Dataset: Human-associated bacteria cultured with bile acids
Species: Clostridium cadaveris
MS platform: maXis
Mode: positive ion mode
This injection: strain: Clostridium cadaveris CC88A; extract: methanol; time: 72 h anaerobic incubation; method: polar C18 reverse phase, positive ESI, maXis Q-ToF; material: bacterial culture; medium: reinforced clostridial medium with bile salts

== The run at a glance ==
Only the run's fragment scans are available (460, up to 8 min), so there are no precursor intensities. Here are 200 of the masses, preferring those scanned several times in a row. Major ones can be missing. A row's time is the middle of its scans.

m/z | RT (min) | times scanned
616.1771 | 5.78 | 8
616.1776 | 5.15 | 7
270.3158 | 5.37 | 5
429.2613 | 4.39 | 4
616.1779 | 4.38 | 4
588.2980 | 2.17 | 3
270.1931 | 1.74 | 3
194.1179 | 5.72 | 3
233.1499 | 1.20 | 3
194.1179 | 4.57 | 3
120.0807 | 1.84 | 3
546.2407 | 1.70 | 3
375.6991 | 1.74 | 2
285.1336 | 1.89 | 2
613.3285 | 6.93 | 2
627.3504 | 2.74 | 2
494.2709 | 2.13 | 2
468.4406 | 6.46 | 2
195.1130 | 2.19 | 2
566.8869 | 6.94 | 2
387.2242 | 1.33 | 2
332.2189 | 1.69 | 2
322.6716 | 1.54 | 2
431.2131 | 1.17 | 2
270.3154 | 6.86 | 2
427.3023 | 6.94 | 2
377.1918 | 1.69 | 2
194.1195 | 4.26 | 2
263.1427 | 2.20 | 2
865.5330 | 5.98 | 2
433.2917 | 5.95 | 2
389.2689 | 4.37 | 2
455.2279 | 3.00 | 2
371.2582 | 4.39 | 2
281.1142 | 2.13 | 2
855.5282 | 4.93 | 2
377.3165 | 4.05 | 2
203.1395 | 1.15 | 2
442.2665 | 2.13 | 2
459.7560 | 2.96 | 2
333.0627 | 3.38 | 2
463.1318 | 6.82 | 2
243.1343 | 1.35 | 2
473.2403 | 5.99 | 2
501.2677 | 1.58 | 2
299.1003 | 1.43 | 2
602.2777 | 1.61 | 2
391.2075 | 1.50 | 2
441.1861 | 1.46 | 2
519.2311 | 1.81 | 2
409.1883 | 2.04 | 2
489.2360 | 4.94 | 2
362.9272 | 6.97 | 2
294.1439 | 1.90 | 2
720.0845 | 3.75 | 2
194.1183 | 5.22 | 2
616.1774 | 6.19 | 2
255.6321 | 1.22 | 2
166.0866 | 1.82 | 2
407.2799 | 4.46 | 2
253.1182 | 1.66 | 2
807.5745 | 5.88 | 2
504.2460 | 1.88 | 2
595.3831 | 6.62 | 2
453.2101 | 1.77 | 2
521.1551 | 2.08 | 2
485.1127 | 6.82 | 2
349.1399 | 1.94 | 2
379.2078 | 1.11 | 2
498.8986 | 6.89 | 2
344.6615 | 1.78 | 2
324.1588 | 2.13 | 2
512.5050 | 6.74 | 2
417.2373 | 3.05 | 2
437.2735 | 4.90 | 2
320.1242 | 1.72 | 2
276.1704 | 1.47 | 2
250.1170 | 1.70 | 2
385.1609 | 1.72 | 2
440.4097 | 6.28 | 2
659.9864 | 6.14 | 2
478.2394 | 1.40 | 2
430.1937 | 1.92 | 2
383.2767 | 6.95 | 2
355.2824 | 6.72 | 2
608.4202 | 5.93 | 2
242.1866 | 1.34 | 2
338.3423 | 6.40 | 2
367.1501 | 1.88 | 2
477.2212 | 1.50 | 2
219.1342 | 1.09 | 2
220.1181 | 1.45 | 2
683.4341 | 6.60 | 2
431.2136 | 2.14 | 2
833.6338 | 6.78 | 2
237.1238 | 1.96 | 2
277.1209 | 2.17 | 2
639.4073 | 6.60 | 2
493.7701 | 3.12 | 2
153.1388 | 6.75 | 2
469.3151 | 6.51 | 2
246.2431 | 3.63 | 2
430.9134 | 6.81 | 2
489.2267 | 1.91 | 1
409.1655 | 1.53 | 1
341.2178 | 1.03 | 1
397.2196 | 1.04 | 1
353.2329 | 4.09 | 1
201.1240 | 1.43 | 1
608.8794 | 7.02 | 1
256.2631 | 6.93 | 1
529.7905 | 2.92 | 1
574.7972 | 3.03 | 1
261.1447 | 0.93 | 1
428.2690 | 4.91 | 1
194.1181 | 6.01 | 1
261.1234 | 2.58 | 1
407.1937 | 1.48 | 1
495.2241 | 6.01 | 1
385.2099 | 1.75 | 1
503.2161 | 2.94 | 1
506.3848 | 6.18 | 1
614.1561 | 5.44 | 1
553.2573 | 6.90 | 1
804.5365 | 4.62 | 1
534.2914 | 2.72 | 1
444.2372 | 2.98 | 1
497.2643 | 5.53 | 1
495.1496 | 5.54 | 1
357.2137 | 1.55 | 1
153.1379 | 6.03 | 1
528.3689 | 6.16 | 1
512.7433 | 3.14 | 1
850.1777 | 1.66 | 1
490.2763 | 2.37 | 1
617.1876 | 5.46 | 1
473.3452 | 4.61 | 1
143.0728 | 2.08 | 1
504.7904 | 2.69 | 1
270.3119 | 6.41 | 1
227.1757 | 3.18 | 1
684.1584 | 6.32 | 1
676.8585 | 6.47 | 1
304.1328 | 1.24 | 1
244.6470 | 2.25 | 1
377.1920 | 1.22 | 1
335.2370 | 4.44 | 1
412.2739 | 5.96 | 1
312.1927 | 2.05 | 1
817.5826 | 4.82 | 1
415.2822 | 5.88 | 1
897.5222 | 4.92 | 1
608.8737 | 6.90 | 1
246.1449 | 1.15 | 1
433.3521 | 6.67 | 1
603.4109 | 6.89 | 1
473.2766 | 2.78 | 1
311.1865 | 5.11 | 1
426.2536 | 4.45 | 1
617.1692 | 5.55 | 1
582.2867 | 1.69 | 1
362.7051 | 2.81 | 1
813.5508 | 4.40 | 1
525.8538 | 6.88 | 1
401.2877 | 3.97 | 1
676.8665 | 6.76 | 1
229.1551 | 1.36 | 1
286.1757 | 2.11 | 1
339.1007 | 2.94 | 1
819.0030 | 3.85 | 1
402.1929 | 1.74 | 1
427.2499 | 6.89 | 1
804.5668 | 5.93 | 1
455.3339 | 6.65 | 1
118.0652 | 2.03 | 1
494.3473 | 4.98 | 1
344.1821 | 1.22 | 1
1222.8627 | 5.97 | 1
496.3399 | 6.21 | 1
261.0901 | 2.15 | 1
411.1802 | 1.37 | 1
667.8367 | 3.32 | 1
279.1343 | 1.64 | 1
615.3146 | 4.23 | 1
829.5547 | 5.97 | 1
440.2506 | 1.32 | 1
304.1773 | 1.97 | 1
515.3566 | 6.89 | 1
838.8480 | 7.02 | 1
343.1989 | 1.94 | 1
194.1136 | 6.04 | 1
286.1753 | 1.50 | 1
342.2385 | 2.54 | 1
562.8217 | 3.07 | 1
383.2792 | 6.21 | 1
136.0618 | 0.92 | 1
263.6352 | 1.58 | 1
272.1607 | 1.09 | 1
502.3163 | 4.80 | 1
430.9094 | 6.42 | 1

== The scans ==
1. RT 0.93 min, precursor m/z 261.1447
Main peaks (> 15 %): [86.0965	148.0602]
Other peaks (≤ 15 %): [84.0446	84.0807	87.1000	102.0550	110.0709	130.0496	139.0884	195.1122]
Neutral formula C11H20N2O5 ([M+H]+); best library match Leu-Glu, SMILES C(CCC(=O)O)(NC(=O)C(N)CC(C)C)C(=O)O. A positional isomer or stereoisomer could give the same spectrum.
Peak formulas, by exact mass:
- 148.0602 C5H10NO4+
- 130.0496 C5H8NO3+
- 102.0550 C4H8NO2+
- 86.0965 C5H12N+
- 84.0807 C5H10N+
- 84.0446 C4H6NO+

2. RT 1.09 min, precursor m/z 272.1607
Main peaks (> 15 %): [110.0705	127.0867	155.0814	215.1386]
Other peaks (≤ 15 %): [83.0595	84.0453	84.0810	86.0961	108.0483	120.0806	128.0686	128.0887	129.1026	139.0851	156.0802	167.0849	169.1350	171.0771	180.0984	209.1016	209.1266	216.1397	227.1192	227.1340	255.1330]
Tentatively Gly-Pro-Val, CC(C)C(NC(=O)C1CCCN1C(=O)CN)C(=O)O or a related isomer (C12H21N3O4, [M+H]+).
Peak formulas, by exact mass:
- 215.1386 C10H19N2O3+ loss of C2H3NO
- 155.0814 C7H11N2O2+
- 129.1026 C6H13N2O+
- 127.0867 C6H11N2O+
- 110.0705 C5H8N3+
- 86.0961 C5H12N+
- 84.0810 C5H10N+

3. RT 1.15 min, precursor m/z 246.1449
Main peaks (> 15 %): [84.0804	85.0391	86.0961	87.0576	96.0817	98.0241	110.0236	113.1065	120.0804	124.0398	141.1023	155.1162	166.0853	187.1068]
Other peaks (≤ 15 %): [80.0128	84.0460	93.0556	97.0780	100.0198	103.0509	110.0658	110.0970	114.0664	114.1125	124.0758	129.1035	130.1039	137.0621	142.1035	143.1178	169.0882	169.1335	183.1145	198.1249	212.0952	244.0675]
Tentatively Asn-Leu, CC(C)CC(NC(=O)C(N)CC(N)=O)C(=O)O or a related isomer (C10H19N3O4, [M+H]+).
Peak formulas, by exact mass:
- 198.1249 C9H16N3O2+ loss of CH4O2
- 169.1335 C9H17N2O+ loss of CH3NO3
- 143.1178 C7H15N2O+
- 141.1023 C7H13N2O+
- 124.0758 C7H10NO+
- 124.0398 C6H6NO2+
- 120.0804 C8H10N+
- 114.0664 C4H8N3O+
- 113.1065 C6H13N2+
- 110.0970 C7H12N+
- 110.0236 C5H4NO2+
- 103.0509 C3H7N2O2+
- 98.0241 C4H4NO2+
- 96.0817 C6H10N+
- 93.0556 C3H9O3+
- 86.0961 C5H12N+
- 85.0391 C3H5N2O+
- 84.0804 C5H10N+
- 80.0128 C4H2NO+

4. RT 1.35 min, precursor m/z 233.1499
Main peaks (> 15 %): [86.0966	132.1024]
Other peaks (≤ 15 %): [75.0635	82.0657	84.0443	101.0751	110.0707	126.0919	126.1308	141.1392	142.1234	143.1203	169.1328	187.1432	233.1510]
C10H21N2O4+; most likely C10H20N2O4 as [M+H]+. No structure assigned. Likely class: Carboxylic acids and derivatives.
Peak formulas, by exact mass:
- 233.1510 precursor
- 169.1328 C9H17N2O+ loss of CH2O2 + H2O
- 142.1234 C8H16NO+ loss of C2H5NO3
- 141.1392 C8H17N2+ loss of C2H4O4
- 132.1024 C6H14NO2+
- 86.0966 C5H12N+
- 84.0443 C4H6NO+
Candidates for C10H20N2O4 [M+H]+, with the chance of each:
- 6% Threonylleucine, CC(C)CC(NC(=O)C(N)C(C)O)C(=O)O
- 4% Thr-Ile, CCC(C)C(NC(=O)C(N)C(C)O)C(=O)O
- 90% none of these

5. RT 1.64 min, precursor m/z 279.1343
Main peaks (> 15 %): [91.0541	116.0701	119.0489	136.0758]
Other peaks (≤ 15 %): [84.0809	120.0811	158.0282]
Level 3: C14H18N2O4 | [M+H]+ | tyrosyl-proline or isomer | NC(Cc1ccc(O)cc1)C(=O)N1CCCC1C(=O)O. Compound class: Carboxylic acids and derivatives.
Peak formulas, by exact mass:
- 136.0758 C8H10NO+
- 120.0811 C8H10N+
- 119.0489 C8H7O+
- 116.0701 C5H10NO2+
- 91.0541 C7H7+
- 84.0809 C5H10N+

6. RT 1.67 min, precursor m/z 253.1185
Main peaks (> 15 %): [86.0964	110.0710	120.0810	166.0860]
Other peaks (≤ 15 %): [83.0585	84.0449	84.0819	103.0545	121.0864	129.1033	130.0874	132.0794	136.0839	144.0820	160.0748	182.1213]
Tentatively Ser-phe, NC(CO)C(=O)NC(Cc1ccccc1)C(=O)O or a related isomer (C12H16N2O4, [M+H]+). Likely class: Carboxylic acids and derivatives.
Peak formulas, by exact mass:
- 166.0860 C9H12NO2+ loss of C3H5NO2
- 129.1033 C6H13N2O+
- 120.0810 C8H10N+
- 103.0545 C8H7+
- 86.0964 C5H12N+
- 84.0449 C4H6NO+
Candidates for C12H16N2O4 [M+H]+, with the chance of each:
- 27% Ser-phe, NC(CO)C(=O)NC(Cc1ccccc1)C(=O)O
- 5% H-Phe-Ser-OH, NC(Cc1ccccc1)C(=O)NC(CO)C(=O)O
- 68% none of these

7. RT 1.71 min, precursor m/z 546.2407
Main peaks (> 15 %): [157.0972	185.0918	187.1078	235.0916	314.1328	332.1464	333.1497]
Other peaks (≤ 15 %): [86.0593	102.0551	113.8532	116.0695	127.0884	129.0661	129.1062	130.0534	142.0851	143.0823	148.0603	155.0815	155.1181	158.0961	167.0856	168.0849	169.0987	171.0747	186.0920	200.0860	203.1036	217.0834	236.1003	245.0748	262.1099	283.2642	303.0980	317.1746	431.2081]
C22H36N5O11+; most likely C22H35N5O11 as [M+H]+. No structure assigned.
Peak formulas, by exact mass:
- 332.1464 C13H22N3O7+
- 203.1036 C8H15N2O4+
- 187.1078 C8H15N2O3+
- 186.0920 C12H12NO+
- 185.0918 C8H13N2O3+
- 167.0856 C13H11+
- 157.0972 C7H13N2O2+
- 148.0603 C5H10NO4+
- 102.0551 C4H8NO2+
- 86.0593 C4H8NO+
Candidates for C22H35N5O11 [M+H]+, with the chance of each:
- 22% CC(C)C(NC(=O)C(N)CC(=O)O)C(=O)N1CCCC1C(=O)NC(CO)C(=O)NC(CCC(=O)O)C(=O)O (in silico)
- 78% none of these

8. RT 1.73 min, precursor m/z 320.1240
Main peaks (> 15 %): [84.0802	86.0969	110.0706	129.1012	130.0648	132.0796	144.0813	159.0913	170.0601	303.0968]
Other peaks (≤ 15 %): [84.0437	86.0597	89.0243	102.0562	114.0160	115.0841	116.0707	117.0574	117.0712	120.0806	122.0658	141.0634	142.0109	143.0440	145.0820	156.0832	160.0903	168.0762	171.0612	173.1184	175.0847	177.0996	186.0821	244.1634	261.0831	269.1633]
Likely Tryptophyl-Aspartate, NC(Cc1c[nH]c2ccccc12)C(=O)NC(CC(=O)O)C(=O)O or a close isomer (C15H17N3O5, [M+H]+). Likely class: Carboxylic acids and derivatives.
Peak formulas, by exact mass:
- 303.0968 C15H15N2O5+ loss of NH3
- 170.0601 C11H8NO+
- 168.0762 C7H10N3O2+
- 159.0913 C10H11N2+
- 144.0813 C10H10N+
- 130.0648 C9H8N+
- 120.0806 C8H10N+
- 110.0706 C5H8N3+
- 89.0243 C3H5O3+
- 86.0969 C5H12N+
- 86.0597 C4H8NO+
- 84.0802 C5H10N+
- 84.0437 C4H6NO+

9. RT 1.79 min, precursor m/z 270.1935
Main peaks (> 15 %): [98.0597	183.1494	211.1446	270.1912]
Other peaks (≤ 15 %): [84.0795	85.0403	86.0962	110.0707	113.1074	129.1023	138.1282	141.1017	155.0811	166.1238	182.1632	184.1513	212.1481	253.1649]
C12H24N5O2+; most likely C12H23N5O2 as [M+H]+. No structure assigned. Likely class: Carboxylic acids and derivatives.
Peak formulas, by exact mass:
- 270.1912 precursor
- 211.1446 C11H19N2O2+ loss of CH5N3
- 183.1494 C10H19N2O+ loss of C2H5N3O
- 141.1017 C7H13N2O+
- 138.1282 C9H16N+
- 129.1023 C6H13N2O+
- 113.1074 C6H13N2+
- 98.0597 C5H8NO+
- 86.0962 C5H12N+
- 85.0403 C3H5N2O+
Candidates for C12H23N5O2 [M+H]+, with the chance of each:
- 44% cyclo(L-Leu-Arg), CC(C)CC1NC(=O)C(CCCNC(=N)N)NC1=O
- 7% CCC(C)C1NC(=O)C(CCCNC(=N)N)NC1=O (in silico)
- 49% none of these

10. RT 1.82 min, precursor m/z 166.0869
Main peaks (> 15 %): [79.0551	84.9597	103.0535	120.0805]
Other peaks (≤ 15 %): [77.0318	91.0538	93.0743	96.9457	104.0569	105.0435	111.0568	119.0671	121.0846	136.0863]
[M+H]+ of Phenylalanine (C9H11NO2); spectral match. C(=O)(O)C(N)Cc1ccccc1. Belongs to Organic acids and derivatives > Carboxylic acids and derivatives.
Peak formulas, by exact mass:
- 120.0805 C8H10N+ phenylalanine immonium
- 103.0535 C8H7+ loss of CH5NO2
- 91.0538 C7H7+ benzyl/tropylium
- 79.0551 C6H7+ (piece *c1ccccc1)

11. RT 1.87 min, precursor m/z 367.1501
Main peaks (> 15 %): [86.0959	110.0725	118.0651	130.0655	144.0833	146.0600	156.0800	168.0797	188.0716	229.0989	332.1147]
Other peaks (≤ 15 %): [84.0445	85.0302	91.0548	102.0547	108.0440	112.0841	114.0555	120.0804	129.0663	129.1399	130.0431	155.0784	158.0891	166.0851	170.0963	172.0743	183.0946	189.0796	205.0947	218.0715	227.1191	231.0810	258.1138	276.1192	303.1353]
[M+H]+ of C17H22N2O7, probably 1-beta-D-Glucopyranosyl-L-tryptophan, NC(Cc1cn(C2OC(CO)C(O)C(O)C2O)c2ccccc12)C(=O)O.
Peak formulas, by exact mass:
- 303.1353 C16H19N2O4+ loss of CH2O2 + H2O
- 188.0716 C11H10NO2+
- 170.0963 C12H12N+
- 156.0800 C11H10N+
- 146.0600 C9H8NO+
- 130.0655 C9H8N+ indolylmethyl (quinolinium)
- 129.0663 C5H9N2O2+
- 120.0804 C8H10N+
- 118.0651 C8H8N+
- 114.0555 C5H8NO2+
- 108.0440 C6H6NO+
- 102.0547 C4H8NO2+
- 91.0548 C7H7+
- 86.0959 C5H12N+
- 84.0445 C4H6NO+
Candidates for C17H22N2O7 [M+H]+, with the chance of each:
- 76% 1-beta-D-Glucopyranosyl-L-tryptophan, NC(Cc1cn(C2OC(CO)C(O)C(O)C2O)c2ccccc12)C(=O)O
- 4% NC(Cc1c[nH]c2ccccc12)C(=O)OC1C(O)OC(CO)C(O)C1O
- 20% none of these

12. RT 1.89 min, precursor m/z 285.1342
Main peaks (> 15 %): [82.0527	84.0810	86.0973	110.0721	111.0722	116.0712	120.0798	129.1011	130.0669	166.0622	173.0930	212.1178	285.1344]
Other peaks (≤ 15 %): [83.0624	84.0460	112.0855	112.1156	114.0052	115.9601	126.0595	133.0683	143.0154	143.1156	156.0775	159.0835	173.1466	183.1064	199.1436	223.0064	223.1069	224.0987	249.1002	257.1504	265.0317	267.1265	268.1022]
C15H17N4O2+; most likely C15H16N4O2 as [M+H]+. No structure assigned. A better scan would help confirm this.
Peak formulas, by exact mass:
- 285.1344 precursor
- 212.1178 C13H14N3+ loss of C2H3NO2
- 166.0622 C7H8N3O2+
- 156.0775 C6H10N3O2+
- 116.0712 C5H10NO2+
- 110.0721 C5H8N3+
- 86.0973 C5H12N+
- 84.0810 C5H10N+
Candidates for C15H16N4O2 [M+H]+, with the chance of each:
- 32% CYCLO(-HIS-PHE), O=C1NC(Cc2cnc[nH]2)C(=O)NC1Cc1ccccc1
- 68% none of these

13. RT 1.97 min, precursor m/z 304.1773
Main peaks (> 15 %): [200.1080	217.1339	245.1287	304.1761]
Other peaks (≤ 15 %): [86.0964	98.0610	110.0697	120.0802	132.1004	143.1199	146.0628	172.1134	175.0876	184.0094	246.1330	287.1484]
Likely N=C(N)NCCCC1NC(=O)C(Cc2ccccc2)NC1=O or a close isomer (C15H21N5O2, [M+H]+).
Peak formulas, by exact mass:
- 304.1761 precursor
- 245.1287 C14H17N2O2+ loss of CH5N3
- 217.1339 C13H17N2O+ loss of C2H5N3O
- 200.1080 C13H14NO+
- 175.0876 C10H11N2O+
- 120.0802 C8H10N+
- 98.0610 C5H8NO+
- 86.0964 C5H12N+

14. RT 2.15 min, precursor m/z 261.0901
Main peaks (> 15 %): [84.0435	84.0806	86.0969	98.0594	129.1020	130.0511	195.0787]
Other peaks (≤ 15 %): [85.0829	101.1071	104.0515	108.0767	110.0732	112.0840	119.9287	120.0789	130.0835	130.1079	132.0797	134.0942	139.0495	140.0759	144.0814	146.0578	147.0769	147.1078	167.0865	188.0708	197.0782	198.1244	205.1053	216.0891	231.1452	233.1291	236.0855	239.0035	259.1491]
Tentatively PyroGlu-Met, CSCCC(NC(=O)C1CCC(=O)N1)C(=O)O or a related isomer (C10H16N2O4S, [M+H]+). A better scan would help confirm this.
Peak formulas, by exact mass:
- 147.0769 C5H11N2O3+
- 139.0495 C6H7N2O2+
- 129.1020 C6H13N2O+
- 101.1071 C5H13N2+
- 98.0594 C5H8NO+
- 86.0969 C5H12N+
- 84.0806 C5H10N+
- 84.0435 C4H6NO+
Candidates for C10H16N2O4S [M+H]+, with the chance of each:
- 12% PyroGlu-Met, CSCCC(NC(=O)C1CCC(=O)N1)C(=O)O
- 88% none of these

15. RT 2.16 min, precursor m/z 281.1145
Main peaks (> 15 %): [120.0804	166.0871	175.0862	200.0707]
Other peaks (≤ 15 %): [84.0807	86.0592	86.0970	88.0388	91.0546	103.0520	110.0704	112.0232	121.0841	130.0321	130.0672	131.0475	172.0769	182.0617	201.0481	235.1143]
[M+H]+ of C13H16N2O5: Asp-Phe, NC(CC(=O)O)C(=O)NC(Cc1ccccc1)C(=O)O, or an isomer much like it. Likely class: Carboxylic acids and derivatives.
Peak formulas, by exact mass:
- 200.0707 C12H10NO2+
- 175.0862 C10H11N2O+
- 166.0871 C9H12NO2+
- 120.0804 C8H10N+
- 91.0546 C7H7+
- 88.0388 C3H6NO2+
- 84.0807 C5H10N+

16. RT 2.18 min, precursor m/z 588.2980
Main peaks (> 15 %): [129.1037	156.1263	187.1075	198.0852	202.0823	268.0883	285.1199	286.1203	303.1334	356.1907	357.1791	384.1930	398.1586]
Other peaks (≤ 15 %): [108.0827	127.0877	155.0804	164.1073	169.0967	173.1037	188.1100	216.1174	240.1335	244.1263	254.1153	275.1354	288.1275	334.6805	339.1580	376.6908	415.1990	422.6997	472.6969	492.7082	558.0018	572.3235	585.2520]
C24H42N7O10+; most likely C24H41N7O10 as [M+H]+. No structure assigned. A better scan would help confirm this.
Peak formulas, by exact mass:
- 415.1990 C21H27N4O5+
- 398.1586 C19H26O9+•
- 384.1930 C21H26N3O4+
- 357.1791 C17H27NO7+•
- 303.1334 C16H19N2O4+
- 285.1199 C11H17N4O5+
- 275.1354 C10H19N4O5+
- 268.0883 C6H14N5O7+
- 254.1153 C12H12N7+
- 244.1263 C5H18N5O6+
- 202.0823 C7H12N3O4+
- 187.1075 C8H15N2O3+
- 173.1037 C6H13N4O2+
- 169.0967 C8H13N2O2+
- 164.1073 C10H14NO+
- 155.0804 C5H9N5O+•

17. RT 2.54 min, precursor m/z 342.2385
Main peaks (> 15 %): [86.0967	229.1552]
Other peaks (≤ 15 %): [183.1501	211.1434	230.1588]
[M+H]+ of diprotin A (C17H31N3O4); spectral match. CCC(C)C(N)C(=O)N1CCCC1C(=O)NC(C(=O)O)C(C)CC Regioisomers cannot be ruled out by MS2.
Peak formulas, by exact mass:
- 229.1552 C11H21N2O3+
- 211.1434 C11H19N2O2+
- 183.1501 C10H19N2O+
- 86.0967 C5H12N+

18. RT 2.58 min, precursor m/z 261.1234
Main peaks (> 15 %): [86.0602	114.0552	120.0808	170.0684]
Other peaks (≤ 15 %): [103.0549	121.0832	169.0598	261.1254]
[M+H]+ of C14H16N2O3. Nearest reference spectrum cyclo(Phe-4-Hyp), O=C1NC(Cc2ccccc2)C(=O)N2CC(O)CC12; the fit is partial, so an isomer is as likely. (Organic acids and derivatives > Carboxylic acids and derivatives).
Peak formulas, by exact mass:
- 261.1254 precursor
- 170.0684 C7H10N2O3+•
- 120.0808 C8H10N+
- 114.0552 C5H8NO2+
- 103.0549 C8H7+

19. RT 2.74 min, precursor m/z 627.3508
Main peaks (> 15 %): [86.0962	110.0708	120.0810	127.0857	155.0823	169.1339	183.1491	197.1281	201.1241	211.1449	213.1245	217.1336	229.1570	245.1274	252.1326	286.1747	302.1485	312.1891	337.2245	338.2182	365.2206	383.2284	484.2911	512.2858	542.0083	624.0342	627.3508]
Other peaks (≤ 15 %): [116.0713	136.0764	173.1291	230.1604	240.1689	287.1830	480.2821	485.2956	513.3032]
C32H47N6O7+; most likely C32H46N6O7 as [M+H]+. No structure assigned.
Peak formulas, by exact mass:
- 627.3508 precursor
- 513.3032 C23H41N6O7+
- 512.2858 C27H38N5O5+
- 484.2911 C26H38N5O4+
- 480.2821 C23H38N5O6+
- 383.2284 C18H31N4O5+
- 337.2245 C17H29N4O3+
- 287.1830 C11H23N6O3+
- 286.1747 C11H22N6O3+•
- 245.1274 C12H15N5O+•
- 240.1689 C10H20N6O+•
- 229.1570 C14H19N3+•
- 217.1336 C13H17N2O+
- 213.1245 C10H17N2O3+
- 211.1449 C11H19N2O2+
- 201.1241 C9H17N2O3+
- 197.1281 C10H17N2O2+
- 183.1491 C10H19N2O+
- 173.1291 C8H17N2O2+
- 169.1339 C9H17N2O+
- 155.0823 C7H11N2O2+
- 136.0764 C8H10NO+
- 120.0810 C8H10N+
- 116.0713 C5H10NO2+
- 110.0708 C5H8N3+
- 86.0962 C5H12N+
Candidates for C32H46N6O7 [M+H]+, with the chance of each:
- 44% Isoleucine, L-prolyl-phenylalanyl-prolylglycyl-prolyl-, CCC(C)C(NC(=O)C1CCCN1C(=O)CNC(=O)C1CCCN1C(=O)C(Cc1ccccc1)NC(=O)C1CCCN1)C(=O)O
- 56% none of these

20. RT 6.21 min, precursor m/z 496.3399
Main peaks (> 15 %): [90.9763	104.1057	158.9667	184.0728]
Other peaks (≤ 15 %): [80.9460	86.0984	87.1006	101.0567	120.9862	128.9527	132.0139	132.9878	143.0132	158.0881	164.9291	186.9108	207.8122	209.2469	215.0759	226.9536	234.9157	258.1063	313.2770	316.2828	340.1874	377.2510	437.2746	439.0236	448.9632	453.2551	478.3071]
lysophosphatidylcholine; LPC 16:0; C24H50NO7P; [M+H]+.
Peak formulas, by exact mass:
- 340.1874 C14H31NO6P+
- 184.0728 C5H15NO4P+

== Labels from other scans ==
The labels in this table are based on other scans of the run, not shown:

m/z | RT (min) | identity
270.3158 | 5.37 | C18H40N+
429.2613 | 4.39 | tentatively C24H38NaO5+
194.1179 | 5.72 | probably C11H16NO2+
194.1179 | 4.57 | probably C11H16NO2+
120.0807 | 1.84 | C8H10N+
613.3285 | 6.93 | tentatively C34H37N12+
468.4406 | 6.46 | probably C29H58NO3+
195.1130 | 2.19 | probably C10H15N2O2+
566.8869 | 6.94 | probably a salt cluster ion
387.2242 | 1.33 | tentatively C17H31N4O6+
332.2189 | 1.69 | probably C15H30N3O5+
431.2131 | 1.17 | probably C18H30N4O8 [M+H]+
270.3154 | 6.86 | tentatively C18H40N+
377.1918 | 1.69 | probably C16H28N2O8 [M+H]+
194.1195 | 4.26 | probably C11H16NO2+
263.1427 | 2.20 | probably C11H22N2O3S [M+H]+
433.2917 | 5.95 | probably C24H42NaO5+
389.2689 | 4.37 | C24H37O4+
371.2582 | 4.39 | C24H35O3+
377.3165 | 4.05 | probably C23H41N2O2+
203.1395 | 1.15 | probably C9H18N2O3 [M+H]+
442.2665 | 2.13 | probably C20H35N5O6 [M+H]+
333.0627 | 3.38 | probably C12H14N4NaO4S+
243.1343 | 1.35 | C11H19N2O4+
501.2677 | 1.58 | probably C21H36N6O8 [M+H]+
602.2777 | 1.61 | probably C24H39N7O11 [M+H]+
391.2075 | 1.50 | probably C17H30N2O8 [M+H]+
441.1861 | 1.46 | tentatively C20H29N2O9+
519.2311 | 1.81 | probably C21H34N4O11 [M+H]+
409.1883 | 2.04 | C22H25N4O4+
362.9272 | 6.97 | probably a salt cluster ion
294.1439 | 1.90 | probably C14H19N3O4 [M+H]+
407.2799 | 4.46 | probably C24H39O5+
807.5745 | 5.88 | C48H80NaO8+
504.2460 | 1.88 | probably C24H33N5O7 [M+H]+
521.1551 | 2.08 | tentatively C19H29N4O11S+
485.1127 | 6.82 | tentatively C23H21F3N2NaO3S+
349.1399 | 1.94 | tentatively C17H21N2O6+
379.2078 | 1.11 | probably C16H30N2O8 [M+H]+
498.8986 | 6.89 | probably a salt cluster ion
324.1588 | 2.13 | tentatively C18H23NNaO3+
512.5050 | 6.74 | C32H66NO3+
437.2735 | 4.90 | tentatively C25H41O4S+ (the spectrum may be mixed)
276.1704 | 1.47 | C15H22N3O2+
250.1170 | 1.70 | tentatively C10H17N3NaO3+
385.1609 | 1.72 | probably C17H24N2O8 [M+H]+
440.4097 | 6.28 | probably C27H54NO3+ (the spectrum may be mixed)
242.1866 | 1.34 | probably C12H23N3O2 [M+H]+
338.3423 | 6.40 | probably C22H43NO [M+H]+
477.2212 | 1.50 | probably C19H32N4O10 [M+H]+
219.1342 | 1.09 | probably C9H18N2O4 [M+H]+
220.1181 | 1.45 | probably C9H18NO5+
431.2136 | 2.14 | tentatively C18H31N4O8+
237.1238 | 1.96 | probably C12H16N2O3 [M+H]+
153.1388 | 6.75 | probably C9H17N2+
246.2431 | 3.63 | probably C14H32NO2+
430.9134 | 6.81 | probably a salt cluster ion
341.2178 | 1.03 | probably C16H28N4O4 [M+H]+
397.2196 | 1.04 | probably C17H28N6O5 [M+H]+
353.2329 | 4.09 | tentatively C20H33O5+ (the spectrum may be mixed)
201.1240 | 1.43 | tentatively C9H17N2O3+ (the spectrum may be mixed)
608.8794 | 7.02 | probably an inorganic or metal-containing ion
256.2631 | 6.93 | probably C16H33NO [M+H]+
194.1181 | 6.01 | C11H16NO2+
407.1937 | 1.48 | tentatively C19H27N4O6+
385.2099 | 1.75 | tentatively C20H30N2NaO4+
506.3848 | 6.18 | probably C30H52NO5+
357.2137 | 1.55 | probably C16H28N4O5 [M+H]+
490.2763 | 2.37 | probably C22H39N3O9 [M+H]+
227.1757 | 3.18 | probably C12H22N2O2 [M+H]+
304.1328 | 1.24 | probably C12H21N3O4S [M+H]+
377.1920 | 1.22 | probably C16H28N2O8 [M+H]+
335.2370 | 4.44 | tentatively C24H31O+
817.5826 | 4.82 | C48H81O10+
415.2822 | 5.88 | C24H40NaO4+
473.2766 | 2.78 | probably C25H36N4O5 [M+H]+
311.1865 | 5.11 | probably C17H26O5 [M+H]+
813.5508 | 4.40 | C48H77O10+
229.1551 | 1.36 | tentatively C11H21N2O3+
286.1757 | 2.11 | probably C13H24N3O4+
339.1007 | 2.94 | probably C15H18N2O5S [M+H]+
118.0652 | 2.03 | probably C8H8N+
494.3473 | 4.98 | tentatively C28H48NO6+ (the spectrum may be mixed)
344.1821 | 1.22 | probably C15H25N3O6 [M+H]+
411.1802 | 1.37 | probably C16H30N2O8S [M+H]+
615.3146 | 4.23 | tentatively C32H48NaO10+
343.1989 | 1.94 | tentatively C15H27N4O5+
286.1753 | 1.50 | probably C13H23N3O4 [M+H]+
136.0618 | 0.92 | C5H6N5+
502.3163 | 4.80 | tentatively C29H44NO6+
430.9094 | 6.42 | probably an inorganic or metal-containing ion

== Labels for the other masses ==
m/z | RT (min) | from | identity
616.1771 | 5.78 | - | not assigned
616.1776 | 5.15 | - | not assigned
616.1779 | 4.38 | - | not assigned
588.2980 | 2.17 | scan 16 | probably C24H41N7O10 [M+H]+
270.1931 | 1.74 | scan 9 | probably C12H23N5O2 [M+H]+
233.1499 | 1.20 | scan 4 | probably C10H20N2O4 [M+H]+
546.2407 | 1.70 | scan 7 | probably C22H35N5O11 [M+H]+
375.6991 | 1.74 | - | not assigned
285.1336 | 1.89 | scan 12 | probably C15H16N4O2 [M+H]+
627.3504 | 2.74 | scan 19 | probably C32H46N6O7 [M+H]+
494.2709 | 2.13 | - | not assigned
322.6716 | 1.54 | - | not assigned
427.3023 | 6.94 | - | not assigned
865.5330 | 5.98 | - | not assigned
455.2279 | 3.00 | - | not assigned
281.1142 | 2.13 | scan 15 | Asp-Phe or an isomer, C13H16N2O5 [M+H]+
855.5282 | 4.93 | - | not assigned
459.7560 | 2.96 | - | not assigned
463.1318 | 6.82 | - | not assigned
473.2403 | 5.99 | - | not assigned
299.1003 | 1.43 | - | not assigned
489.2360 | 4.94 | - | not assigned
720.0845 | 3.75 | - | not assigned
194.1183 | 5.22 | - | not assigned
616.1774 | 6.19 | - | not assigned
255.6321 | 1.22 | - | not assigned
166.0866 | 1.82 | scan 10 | putatively Phenylalanine, C9H11NO2 [M+H]+
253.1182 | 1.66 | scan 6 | tentatively Ser-phe or an isomer, C12H16N2O4 [M+H]+
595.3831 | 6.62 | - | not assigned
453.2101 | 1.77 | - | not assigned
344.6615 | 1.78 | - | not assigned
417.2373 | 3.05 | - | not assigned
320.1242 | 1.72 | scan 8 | likely Tryptophyl-Aspartate or an isomer, C15H17N3O5 [M+H]+
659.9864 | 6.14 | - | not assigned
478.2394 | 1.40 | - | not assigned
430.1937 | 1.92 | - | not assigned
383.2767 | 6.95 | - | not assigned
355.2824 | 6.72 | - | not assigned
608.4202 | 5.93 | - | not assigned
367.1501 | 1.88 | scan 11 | likely 1-beta-D-Glucopyranosyl-L-tryptophan, C17H22N2O7 [M+H]+
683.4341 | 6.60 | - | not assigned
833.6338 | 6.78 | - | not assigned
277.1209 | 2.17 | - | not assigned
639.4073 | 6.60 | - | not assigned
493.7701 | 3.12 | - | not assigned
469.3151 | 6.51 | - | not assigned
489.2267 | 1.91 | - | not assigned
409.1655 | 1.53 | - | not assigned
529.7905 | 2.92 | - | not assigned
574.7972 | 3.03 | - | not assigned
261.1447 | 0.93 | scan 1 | putatively Leu-Glu or an isomer, C11H20N2O5 [M+H]+
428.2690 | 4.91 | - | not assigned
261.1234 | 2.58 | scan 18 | tentatively cyclo(Phe-4-Hyp) or an isomer, C14H16N2O3 [M+H]+
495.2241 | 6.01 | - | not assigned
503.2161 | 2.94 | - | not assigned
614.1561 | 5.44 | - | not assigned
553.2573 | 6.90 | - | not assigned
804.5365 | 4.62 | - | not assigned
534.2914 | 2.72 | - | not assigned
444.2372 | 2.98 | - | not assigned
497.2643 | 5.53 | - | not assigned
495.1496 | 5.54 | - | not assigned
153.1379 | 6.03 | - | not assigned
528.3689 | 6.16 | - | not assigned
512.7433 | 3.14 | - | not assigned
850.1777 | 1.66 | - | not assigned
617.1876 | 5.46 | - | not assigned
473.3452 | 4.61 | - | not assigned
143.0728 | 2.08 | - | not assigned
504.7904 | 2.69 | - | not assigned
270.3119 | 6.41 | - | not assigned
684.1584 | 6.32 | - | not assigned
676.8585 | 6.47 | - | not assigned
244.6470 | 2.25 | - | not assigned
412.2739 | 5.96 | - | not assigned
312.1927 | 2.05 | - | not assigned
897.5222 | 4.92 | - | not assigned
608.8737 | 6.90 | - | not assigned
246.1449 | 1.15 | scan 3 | tentatively Asn-Leu or an isomer, C10H19N3O4 [M+H]+
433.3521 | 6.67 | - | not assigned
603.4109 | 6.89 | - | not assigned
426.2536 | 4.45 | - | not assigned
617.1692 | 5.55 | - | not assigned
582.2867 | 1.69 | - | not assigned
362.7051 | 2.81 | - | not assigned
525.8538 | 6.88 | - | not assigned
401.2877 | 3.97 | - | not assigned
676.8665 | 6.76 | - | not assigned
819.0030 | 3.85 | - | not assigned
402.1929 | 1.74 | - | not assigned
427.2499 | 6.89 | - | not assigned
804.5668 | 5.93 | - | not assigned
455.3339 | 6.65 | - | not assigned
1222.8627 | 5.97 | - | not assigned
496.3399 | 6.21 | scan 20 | LPC 16:0, C24H50NO7P [M+H]+
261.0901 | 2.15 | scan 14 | tentatively PyroGlu-Met or an isomer, C10H16N2O4S [M+H]+
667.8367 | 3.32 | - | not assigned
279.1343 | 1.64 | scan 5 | tentatively tyrosyl-proline or an isomer, C14H18N2O4 [M+H]+
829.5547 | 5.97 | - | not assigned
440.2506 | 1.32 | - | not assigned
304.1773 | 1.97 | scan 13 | likely N=C(N)NCCCC1NC(=O)C(Cc2ccccc2)NC1=O or an isomer, C15H21N5O2 [M+H]+
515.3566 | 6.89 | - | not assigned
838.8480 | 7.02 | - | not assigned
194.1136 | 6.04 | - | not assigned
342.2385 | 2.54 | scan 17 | putatively diprotin A or an isomer, C17H31N3O4 [M+H]+
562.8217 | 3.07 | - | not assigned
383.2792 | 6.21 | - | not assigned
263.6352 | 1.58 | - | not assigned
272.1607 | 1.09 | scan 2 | tentatively Gly-Pro-Val or an isomer, C12H21N3O4 [M+H]+

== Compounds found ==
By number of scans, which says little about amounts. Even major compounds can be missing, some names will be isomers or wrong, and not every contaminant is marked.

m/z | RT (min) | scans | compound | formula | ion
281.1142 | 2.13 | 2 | Asp-Phe or an isomer | C13H16N2O5 | [M+H]+
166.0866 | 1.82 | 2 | putatively Phenylalanine | C9H11NO2 | [M+H]+
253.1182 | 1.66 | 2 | tentatively Ser-phe or an isomer | C12H16N2O4 | [M+H]+
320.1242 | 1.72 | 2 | likely Tryptophyl-Aspartate or an isomer | C15H17N3O5 | [M+H]+
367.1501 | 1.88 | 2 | likely 1-beta-D-Glucopyranosyl-L-tryptophan | C17H22N2O7 | [M+H]+
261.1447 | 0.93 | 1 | putatively Leu-Glu or an isomer | C11H20N2O5 | [M+H]+
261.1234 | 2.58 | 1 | tentatively cyclo(Phe-4-Hyp) or an isomer | C14H16N2O3 | [M+H]+
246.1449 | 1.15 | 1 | tentatively Asn-Leu or an isomer | C10H19N3O4 | [M+H]+
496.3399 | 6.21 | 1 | LPC 16:0 | C24H50NO7P | [M+H]+
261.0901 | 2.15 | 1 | tentatively PyroGlu-Met or an isomer | C10H16N2O4S | [M+H]+
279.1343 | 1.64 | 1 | tentatively tyrosyl-proline or an isomer | C14H18N2O4 | [M+H]+
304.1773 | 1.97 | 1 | likely N=C(N)NCCCC1NC(=O)C(Cc2ccccc2)NC1=O or an isomer | C15H21N5O2 | [M+H]+
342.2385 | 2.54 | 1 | putatively diprotin A or an isomer | C17H31N3O4 | [M+H]+
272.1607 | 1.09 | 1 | tentatively Gly-Pro-Val or an isomer | C12H21N3O4 | [M+H]+